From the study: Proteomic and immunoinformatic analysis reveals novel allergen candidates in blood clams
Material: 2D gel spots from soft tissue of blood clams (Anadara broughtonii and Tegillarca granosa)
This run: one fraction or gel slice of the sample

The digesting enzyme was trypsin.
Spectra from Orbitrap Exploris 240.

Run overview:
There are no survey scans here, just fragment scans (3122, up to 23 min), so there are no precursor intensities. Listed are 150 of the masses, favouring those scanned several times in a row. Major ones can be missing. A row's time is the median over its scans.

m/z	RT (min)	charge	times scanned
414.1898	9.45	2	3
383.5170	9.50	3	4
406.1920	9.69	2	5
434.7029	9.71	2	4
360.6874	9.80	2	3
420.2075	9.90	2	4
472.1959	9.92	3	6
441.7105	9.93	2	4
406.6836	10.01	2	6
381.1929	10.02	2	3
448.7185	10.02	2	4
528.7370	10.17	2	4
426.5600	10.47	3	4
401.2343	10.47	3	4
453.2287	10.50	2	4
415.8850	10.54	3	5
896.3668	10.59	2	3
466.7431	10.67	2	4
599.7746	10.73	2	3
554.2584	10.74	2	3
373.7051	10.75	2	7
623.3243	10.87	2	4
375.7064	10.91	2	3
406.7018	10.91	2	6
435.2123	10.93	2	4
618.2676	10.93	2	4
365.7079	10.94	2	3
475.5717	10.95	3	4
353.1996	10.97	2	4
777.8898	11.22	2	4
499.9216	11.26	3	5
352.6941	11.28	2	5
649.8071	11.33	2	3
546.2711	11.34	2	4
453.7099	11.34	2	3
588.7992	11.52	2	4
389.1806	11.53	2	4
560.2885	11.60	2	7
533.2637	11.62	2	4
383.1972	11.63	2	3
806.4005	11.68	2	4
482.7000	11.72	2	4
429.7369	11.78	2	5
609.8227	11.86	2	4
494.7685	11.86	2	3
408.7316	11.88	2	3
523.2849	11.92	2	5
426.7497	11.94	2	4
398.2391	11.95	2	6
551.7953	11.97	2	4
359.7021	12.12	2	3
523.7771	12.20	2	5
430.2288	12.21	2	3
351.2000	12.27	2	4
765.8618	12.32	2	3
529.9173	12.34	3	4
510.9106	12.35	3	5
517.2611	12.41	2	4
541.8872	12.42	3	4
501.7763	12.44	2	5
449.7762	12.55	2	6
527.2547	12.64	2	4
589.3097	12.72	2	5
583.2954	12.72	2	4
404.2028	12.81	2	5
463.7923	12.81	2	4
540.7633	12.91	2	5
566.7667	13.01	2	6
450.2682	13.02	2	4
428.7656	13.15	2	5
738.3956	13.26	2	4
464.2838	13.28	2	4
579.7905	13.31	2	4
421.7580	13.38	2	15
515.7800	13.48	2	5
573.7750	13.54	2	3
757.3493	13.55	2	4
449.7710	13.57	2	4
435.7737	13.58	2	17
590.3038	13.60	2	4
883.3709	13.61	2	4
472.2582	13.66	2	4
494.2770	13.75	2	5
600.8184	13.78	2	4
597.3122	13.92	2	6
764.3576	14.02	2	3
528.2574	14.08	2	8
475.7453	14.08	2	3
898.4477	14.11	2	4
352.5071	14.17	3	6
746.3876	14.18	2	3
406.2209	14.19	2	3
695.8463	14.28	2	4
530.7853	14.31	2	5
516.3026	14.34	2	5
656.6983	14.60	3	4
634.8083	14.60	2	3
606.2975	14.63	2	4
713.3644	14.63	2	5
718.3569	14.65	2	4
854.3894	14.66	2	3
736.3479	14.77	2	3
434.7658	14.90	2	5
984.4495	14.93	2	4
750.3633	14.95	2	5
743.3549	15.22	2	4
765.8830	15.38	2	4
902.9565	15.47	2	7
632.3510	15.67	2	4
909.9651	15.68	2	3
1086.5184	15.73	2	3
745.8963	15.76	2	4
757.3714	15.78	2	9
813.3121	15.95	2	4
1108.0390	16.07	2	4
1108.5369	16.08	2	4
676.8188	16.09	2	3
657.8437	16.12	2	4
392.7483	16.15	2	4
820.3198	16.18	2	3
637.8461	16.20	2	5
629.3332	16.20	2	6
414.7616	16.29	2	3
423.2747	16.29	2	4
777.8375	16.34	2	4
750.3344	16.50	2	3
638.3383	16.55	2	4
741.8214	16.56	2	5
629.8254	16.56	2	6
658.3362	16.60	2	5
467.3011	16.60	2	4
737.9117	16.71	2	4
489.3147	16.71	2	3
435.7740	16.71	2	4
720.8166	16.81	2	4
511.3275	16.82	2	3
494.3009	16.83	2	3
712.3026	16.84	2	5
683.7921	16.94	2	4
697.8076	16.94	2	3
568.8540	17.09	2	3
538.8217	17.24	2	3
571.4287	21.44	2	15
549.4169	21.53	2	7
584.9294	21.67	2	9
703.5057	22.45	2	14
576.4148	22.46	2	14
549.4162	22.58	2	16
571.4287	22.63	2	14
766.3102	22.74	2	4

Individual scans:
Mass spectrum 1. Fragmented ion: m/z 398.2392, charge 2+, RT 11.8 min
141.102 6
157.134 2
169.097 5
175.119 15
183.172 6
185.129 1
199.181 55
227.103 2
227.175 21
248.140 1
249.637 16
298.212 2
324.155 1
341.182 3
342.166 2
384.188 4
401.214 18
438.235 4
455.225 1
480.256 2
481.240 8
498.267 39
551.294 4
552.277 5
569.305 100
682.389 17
Proposed sequence: IIAPPER - low or LIAPPER - low or ILAPPER - very low
I/L variants: identical fragment masses.
Identified fragments, taking the likeliest candidate: 175.119: y1; 401.214: y3; 498.267: y4; 249.637: y4^2; 569.305: y5; 682.389: y6; 227.175: b2; 298.212: b3; 384.188: y3-17; 480.256: y4-18; 481.240: y4-17; 551.294: y5-18; 552.277: y5-17; 199.181: a2; 141.102: internal-AP-28; 157.134: internal-IA-28; 169.097: internal-AP; 185.129: internal-IA; 227.103: internal-PE; 324.155: internal-PPE

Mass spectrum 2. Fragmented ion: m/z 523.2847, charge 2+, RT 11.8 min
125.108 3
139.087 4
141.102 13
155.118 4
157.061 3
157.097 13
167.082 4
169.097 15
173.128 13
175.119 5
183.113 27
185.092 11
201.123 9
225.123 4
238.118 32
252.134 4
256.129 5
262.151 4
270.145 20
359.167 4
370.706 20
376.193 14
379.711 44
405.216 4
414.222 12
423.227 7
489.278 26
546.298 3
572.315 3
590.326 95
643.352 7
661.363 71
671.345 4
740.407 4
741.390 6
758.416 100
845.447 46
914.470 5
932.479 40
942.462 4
Proposed sequence: LSSPATLNSR - very high
Identified fragments: 175.119: y1; 262.151: y2; 376.193: y3; 489.278: y4; 590.326: y5; 661.363: y6; 758.416: y7; 379.711: y7^2; 845.447: y8; 423.227: y8^2; 932.479: y9; 201.123: b2; 359.167: y3-17; 572.315: y5-18; 643.352: y6-18; 740.407: y7-18; 741.390: y7-17; 370.706: y7-18^2; 414.222: y8-18^2; 914.470: y9-18; 183.113: b2-18; 270.145: b3-18; 173.128: a2; 141.102: internal-PA-28; 157.097: internal-SP-28; 167.082: internal-SP-18; 169.097: internal-PA; 185.092: internal-SP; 238.118: internal-SPA-18; 256.129: internal-SPA

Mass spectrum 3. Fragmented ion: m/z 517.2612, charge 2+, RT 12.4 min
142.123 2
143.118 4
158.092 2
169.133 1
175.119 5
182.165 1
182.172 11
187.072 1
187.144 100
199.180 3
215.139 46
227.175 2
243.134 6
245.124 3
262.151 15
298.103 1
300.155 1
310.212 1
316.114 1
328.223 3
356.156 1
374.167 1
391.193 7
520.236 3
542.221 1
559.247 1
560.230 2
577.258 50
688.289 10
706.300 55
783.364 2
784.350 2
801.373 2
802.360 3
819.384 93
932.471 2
Proposed sequence: TLLEGEESR - very high
Identified fragments: 175.119: y1; 262.151: y2; 391.193: y3; 520.236: y4; 577.258: y5; 706.300: y6; 819.384: y7; 932.471: y8; 215.139: b2; 328.223: b3; 158.092: y1-17; 245.124: y2-17; 374.167: y3-17; 559.247: y5-18; 560.230: y5-17; 688.289: y6-18; 801.373: y7-18; 802.360: y7-17; 310.212: b3-18; 187.144: a2; 187.072: internal-EG; 199.180: internal-LL-28; 227.175: internal-LL; 243.134: internal-LE; 298.103: internal-EGE-18; 300.155: internal-LEG; 316.114: internal-EGE

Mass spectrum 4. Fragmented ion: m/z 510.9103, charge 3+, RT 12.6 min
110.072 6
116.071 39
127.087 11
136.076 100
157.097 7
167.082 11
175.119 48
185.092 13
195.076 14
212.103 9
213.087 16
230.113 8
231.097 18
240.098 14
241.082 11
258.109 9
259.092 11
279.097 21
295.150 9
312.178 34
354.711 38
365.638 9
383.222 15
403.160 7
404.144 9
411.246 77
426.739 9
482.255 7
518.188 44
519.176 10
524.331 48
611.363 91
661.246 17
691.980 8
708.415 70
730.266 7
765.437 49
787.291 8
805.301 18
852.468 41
Proposed sequence: QEYDE[+14.0157]SGPSIVHR - moderate or QEYEESGPSIVHR - very low
The evidence is split between these peptides.
Identified fragments, taking the likeliest candidate: 175.119: y1; 312.178: y2; 411.246: y3; 524.331: y4; 611.363: y5; 708.415: y6; 354.711: y6^2; 765.437: y7; 383.222: y7^2; 852.468: y8; 426.739: y8^2; 258.109: b2; 295.150: y2-17; 240.098: b2-18; 241.082: b2-17; 403.160: b3-18; 404.144: b3-17; 518.188: b4-18; 519.176: b4-17; 661.246: b5-18; 805.301: b7-18; 230.113: a2; 157.097: internal-PS-28; 167.082: internal-PS-18; 185.092: internal-PS; 213.087: internal-E[+14.0157]S-18; 231.097: internal-E[+14.0157]S; 259.092: internal-DE[+14.0157]; 279.097: internal-YD; 110.072: H immonium; 136.076: Y immonium

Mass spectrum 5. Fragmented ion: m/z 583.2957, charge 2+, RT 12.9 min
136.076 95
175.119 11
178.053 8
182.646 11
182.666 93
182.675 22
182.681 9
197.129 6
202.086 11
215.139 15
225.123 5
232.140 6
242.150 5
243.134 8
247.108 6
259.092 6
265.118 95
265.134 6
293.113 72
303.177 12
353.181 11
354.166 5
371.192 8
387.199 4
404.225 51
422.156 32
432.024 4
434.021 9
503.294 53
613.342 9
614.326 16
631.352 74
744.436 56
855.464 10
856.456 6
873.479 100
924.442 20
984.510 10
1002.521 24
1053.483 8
Proposed sequence: YEELQVTAGR - very high
Identified fragments: 175.119: y1; 232.140: y2; 303.177: y3; 404.225: y4; 503.294: y5; 631.352: y6; 744.436: y7; 873.479: y8; 1002.521: y9; 293.113: b2; 422.156: b3; 387.199: y4-17; 613.342: y6-18; 614.326: y6-17; 855.464: y8-18; 856.456: y8-17; 984.510: y9-18; 265.118: a2; 215.139: internal-EL-28; 225.123: internal-EL-18; 242.150: internal-LQ; 243.134: internal-EL; 259.092: internal-EE; 353.181: internal-ELQ-18; 371.192: internal-ELQ; 136.076: Y immonium

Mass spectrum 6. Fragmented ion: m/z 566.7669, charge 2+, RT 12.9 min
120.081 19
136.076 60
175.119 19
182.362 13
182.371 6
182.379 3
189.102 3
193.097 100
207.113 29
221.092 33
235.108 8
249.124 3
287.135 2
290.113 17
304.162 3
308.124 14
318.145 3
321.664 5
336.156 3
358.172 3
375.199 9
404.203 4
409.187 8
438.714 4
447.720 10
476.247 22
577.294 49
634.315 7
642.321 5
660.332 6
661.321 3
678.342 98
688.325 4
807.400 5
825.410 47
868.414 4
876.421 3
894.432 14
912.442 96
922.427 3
Proposed sequence: GYSFTTTAER - very high
Identified fragments: 175.119: y1; 304.162: y2; 375.199: y3; 476.247: y4; 577.294: y5; 678.342: y6; 825.410: y7; 912.442: y8; 221.092: b2; 308.124: b3; 287.135: y2-17; 358.172: y3-17; 660.332: y6-18; 661.321: y6-17; 807.400: y7-18; 404.203: y7-18^2; 894.432: y8-18; 447.720: y8-18^2; 290.113: b3-18; 193.097: a2; 207.113: internal-SF-28; 235.108: internal-SF; 249.124: internal-FT; 318.145: internal-SFT-18; 336.156: internal-SFT; 120.081: F immonium; 136.076: Y immonium

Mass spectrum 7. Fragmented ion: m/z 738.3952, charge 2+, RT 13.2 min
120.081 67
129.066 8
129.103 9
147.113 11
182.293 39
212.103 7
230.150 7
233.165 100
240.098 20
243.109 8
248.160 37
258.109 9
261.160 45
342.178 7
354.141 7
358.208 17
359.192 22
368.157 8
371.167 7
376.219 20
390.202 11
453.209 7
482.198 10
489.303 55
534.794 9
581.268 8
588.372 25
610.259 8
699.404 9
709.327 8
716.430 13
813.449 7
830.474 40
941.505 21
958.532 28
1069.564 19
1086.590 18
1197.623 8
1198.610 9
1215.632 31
Proposed sequence: FLEQQNQVLQTK - very high
Identified fragments: 147.113: y1; 248.160: y2; 376.219: y3; 489.303: y4; 588.372: y5; 716.430: y6; 830.474: y7; 958.532: y8; 1086.590: y9; 1215.632: y10; 261.160: b2; 390.202: b3; 129.103: y1-18; 230.150: y2-18; 358.208: y3-18; 359.192: y3-17; 699.404: y6-17; 813.449: y7-17; 941.505: y8-17; 1069.564: y9-17; 534.794: y9-18^2; 1197.623: y10-18; 1198.610: y10-17; 233.165: a2; 240.098: internal-EQ-18; 243.109: internal-QN; 258.109: internal-EQ; 342.178: internal-NQV; 371.167: internal-QQN; 120.081: F immonium

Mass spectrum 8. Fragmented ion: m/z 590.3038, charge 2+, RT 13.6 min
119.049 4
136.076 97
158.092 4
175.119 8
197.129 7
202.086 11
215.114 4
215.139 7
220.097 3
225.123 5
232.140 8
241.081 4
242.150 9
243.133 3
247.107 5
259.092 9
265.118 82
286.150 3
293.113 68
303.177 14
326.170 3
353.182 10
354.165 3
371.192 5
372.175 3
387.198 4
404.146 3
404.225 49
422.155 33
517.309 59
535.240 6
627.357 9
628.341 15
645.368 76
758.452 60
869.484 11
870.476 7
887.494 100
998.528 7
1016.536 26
Proposed sequence: YEELQITAGR - very high
Identified fragments: 175.119: y1; 232.140: y2; 303.177: y3; 404.225: y4; 517.309: y5; 645.368: y6; 758.452: y7; 887.494: y8; 1016.536: y9; 293.113: b2; 422.155: b3; 535.240: b4; 158.092: y1-17; 215.114: y2-17; 286.150: y3-17; 387.198: y4-17; 627.357: y6-18; 628.341: y6-17; 869.484: y8-18; 998.528: y9-18; 404.146: b3-18; 265.118: a2; 197.129: internal-IT-18; 215.139: internal-IT; 225.123: internal-EL-18; 241.081: internal-EE-18; 242.150: internal-LQ; 243.133: internal-EL; 259.092: internal-EE; 353.182: internal-ELQ-18; 354.165: internal-EEL-18; 371.192: internal-ELQ; 372.175: internal-EEL; 136.076: Y immonium

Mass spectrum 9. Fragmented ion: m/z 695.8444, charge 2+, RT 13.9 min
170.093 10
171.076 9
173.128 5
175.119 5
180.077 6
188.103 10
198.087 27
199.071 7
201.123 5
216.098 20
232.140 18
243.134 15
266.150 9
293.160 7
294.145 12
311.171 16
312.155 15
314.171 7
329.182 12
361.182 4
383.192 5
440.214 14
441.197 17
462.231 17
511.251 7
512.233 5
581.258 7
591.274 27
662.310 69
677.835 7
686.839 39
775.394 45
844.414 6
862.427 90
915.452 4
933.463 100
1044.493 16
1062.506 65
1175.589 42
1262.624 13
Proposed sequence: QSLEASLAETEGR - very high
Identified fragments: 175.119: y1; 232.140: y2; 361.182: y3; 462.231: y4; 591.274: y5; 662.310: y6; 775.394: y7; 862.427: y8; 933.463: y9; 1062.506: y10; 1175.589: y11; 1262.624: y12; 216.098: b2; 329.182: b3; 844.414: y8-18; 915.452: y9-18; 1044.493: y10-18; 198.087: b2-18; 199.071: b2-17; 311.171: b3-18; 312.155: b3-17; 440.214: b4-18; 441.197: b4-17; 511.251: b5-18; 512.233: b5-17; 188.103: a2; 686.839: precursor-18^2; 173.128: internal-SL-28; 201.123: internal-SL; 243.134: internal-LE; 314.171: internal-LEA

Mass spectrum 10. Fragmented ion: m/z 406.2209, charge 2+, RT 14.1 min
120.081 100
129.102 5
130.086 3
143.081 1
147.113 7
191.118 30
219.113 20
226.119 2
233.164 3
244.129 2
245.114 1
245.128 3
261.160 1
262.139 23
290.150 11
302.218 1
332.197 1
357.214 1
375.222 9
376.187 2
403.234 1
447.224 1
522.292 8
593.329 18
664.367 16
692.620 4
Proposed sequence: FAAFIDK - very high
Identified fragments: 147.113: y1; 262.139: y2; 375.222: y3; 522.292: y4; 593.329: y5; 664.367: y6; 219.113: b2; 290.150: b3; 129.102: y1-18; 130.086: y1-17; 244.129: y2-18; 245.114: y2-17; 357.214: y3-18; 191.118: a2; 143.081: internal-AA; 233.164: internal-FI-28; 261.160: internal-FI; 332.197: internal-AFI; 376.187: internal-FID; 403.234: internal-AAFI; 447.224: internal-AFID; 120.081: F immonium

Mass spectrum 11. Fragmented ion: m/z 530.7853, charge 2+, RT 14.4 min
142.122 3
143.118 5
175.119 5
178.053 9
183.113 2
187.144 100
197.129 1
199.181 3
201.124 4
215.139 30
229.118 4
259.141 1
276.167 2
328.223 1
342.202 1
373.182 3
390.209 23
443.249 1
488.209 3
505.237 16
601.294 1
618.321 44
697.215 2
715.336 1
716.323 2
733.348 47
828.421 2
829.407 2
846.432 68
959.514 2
Proposed sequence: TLLDIDNTR - very high
Identified fragments: 175.119: y1; 276.167: y2; 390.209: y3; 505.237: y4; 618.321: y5; 733.348: y6; 846.432: y7; 959.514: y8; 215.139: b2; 328.223: b3; 443.249: b4; 259.141: y2-17; 373.182: y3-17; 488.209: y4-17; 601.294: y5-17; 715.336: y6-18; 716.323: y6-17; 828.421: y7-18; 829.407: y7-17; 197.129: b2-18; 187.144: a2; 201.124: internal-LD-28; 229.118: internal-LD; 342.202: internal-LLD

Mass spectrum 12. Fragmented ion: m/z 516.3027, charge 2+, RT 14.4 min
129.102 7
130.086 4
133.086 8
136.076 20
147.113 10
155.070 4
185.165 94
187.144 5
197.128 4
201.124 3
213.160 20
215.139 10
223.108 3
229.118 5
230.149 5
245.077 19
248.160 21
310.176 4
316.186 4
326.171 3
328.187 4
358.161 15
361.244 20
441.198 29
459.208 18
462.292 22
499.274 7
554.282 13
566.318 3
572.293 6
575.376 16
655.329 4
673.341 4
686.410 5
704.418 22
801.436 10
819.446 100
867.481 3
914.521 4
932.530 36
Proposed sequence: VLDELTLTK - very high
Identified fragments: 147.113: y1; 248.160: y2; 361.244: y3; 462.292: y4; 575.376: y5; 704.418: y6; 819.446: y7; 932.530: y8; 213.160: b2; 328.187: b3; 129.102: y1-18; 130.086: y1-17; 230.149: y2-18; 686.410: y6-18; 801.436: y7-18; 914.521: y8-18; 310.176: b3-18; 867.481: b8-18; 185.165: a2; 187.144: internal-LT-28; 197.128: internal-LT-18; 201.124: internal-LD-28; 215.139: internal-LT; 229.118: internal-LD; 245.077: internal-DE; 316.186: internal-TLT; 358.161: internal-LDE; 459.208: internal-DELT

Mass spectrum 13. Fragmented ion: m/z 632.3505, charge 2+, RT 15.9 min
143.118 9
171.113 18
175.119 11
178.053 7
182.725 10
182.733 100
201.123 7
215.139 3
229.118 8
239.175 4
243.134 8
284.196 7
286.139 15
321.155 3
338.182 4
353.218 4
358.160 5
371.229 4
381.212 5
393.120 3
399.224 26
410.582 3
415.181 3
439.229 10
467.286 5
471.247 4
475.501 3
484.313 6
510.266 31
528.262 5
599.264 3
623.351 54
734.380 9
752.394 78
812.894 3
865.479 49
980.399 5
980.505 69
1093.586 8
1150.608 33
Proposed sequence: LGLDIEIATYR - very high
Identified fragments: 175.119: y1; 338.182: y2; 439.229: y3; 510.266: y4; 623.351: y5; 752.394: y6; 865.479: y7; 980.505: y8; 1093.586: y9; 1150.608: y10; 171.113: b2; 284.196: b3; 399.224: b4; 321.155: y2-17; 734.380: y6-18; 381.212: b4-18; 143.118: a2; 371.229: a4; 201.123: internal-LD-28; 215.139: internal-IE-28; 229.118: internal-LD; 243.134: internal-IE; 286.139: internal-GLD; 358.160: internal-DIE; 471.247: internal-LDIE

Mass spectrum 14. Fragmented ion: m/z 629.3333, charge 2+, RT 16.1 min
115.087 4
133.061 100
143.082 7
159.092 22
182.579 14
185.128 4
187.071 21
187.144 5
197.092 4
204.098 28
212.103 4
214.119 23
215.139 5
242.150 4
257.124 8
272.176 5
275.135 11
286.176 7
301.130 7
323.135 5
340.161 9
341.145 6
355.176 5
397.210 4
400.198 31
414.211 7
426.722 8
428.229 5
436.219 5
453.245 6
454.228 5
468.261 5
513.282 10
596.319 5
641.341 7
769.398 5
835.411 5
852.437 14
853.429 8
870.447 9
Proposed sequence: VNWIQQTIAAN - very high
Identified fragments: 133.061: y1; 204.098: y2; 275.135: y3; 214.119: b2; 400.198: b3; 513.282: b4; 641.341: b5; 769.398: b6; 870.447: b7; 187.071: y2-17; 257.124: y3-18; 197.092: b2-17; 852.437: b7-18; 115.087: internal-AA-28; 143.082: internal-AA; 185.128: internal-IA; 187.144: internal-TI-28; 215.139: internal-TI; 242.150: internal-IQ; 286.176: internal-TIA; 301.130: internal-NW; 414.211: internal-NWI; 428.229: internal-WIQ; 159.092: W immonium

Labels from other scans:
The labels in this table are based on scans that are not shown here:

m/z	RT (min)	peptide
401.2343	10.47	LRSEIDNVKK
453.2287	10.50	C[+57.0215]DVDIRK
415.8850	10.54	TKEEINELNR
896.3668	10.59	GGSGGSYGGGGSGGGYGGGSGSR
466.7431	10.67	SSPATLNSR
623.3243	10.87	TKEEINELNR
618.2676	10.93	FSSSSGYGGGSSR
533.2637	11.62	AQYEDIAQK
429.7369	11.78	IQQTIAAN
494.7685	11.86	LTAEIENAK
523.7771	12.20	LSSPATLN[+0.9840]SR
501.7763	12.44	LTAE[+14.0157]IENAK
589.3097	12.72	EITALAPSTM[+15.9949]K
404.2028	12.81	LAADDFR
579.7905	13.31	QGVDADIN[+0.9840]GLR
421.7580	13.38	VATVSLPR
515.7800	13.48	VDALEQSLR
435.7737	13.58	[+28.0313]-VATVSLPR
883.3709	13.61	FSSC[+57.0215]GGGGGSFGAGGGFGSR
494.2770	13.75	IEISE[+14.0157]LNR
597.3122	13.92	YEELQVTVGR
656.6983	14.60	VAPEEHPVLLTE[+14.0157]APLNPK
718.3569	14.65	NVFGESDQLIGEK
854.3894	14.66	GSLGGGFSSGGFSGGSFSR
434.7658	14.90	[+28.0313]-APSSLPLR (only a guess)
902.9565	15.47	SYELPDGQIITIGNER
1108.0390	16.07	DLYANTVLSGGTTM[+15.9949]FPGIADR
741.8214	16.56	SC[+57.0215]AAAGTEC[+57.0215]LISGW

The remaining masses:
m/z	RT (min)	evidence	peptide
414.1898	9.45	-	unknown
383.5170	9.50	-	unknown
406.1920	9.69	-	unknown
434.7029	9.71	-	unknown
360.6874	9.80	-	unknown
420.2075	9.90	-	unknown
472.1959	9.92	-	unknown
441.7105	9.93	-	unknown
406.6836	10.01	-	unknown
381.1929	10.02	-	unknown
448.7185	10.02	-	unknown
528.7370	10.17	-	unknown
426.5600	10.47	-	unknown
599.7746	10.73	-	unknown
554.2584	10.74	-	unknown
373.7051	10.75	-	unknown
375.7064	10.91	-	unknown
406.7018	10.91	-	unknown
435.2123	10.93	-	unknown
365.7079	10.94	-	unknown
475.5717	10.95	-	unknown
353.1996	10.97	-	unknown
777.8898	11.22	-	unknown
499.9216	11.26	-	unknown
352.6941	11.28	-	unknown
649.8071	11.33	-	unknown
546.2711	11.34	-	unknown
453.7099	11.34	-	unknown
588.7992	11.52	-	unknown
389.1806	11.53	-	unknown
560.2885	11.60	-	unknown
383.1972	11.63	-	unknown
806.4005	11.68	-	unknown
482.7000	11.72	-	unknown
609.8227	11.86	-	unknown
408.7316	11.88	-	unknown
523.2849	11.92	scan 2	LSSPATLNSR
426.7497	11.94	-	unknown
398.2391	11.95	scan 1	IIAPPER (I or L uncertain)
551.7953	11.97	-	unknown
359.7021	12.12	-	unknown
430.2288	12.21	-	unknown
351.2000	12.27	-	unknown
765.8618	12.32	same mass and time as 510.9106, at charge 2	QEYDE[+14.0157]SGPSIVHR (uncertain)
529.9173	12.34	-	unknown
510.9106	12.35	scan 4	QEYDE[+14.0157]SGPSIVHR (uncertain)
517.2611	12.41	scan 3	TLLEGEESR
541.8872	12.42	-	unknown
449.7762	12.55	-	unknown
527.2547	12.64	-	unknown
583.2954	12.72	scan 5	YEELQVTAGR
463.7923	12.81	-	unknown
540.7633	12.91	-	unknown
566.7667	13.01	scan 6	GYSFTTTAER
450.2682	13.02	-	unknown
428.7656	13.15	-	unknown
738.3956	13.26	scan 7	FLEQQNQVLQTK
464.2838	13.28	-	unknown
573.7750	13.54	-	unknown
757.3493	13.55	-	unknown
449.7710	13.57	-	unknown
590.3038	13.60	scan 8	YEELQITAGR
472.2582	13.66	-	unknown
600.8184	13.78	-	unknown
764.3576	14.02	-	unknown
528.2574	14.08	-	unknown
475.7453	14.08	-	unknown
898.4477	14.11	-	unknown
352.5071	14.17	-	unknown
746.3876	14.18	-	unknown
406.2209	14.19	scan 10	FAAFIDK
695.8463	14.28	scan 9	QSLEASLAETEGR
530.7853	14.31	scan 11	TLLDIDNTR
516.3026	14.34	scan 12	VLDELTLTK
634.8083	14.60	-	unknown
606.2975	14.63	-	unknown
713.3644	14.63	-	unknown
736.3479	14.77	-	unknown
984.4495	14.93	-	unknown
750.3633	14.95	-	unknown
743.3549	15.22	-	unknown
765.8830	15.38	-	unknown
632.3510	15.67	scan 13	LGLDIEIATYR
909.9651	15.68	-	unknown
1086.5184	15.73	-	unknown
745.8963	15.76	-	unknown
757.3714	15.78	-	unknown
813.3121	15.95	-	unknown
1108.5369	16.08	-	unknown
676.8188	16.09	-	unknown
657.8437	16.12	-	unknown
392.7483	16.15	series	probably an ethoxylated polymer, in a series with steps of C2H4O
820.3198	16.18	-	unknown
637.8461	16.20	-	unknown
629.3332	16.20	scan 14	VNWIQQTIAAN
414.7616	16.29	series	probably an ethoxylated polymer, in a series with steps of C2H4O
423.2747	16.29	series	probably an ethoxylated polymer, in a series with steps of C2H4O
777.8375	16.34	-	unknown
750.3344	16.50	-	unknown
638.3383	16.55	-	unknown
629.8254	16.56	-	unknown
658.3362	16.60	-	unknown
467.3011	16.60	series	probably an ethoxylated polymer, in a series with steps of C2H4O
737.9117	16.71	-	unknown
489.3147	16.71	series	probably an ethoxylated polymer, in a series with steps of C2H4O
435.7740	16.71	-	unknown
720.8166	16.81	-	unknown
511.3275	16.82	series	probably an ethoxylated polymer, in a series with steps of C2H4O
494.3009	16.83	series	probably an ethoxylated polymer, in a series with steps of C2H4O
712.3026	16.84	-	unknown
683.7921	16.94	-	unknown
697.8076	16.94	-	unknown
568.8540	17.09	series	probably an ethoxylated polymer, in a series with steps of C2H4O
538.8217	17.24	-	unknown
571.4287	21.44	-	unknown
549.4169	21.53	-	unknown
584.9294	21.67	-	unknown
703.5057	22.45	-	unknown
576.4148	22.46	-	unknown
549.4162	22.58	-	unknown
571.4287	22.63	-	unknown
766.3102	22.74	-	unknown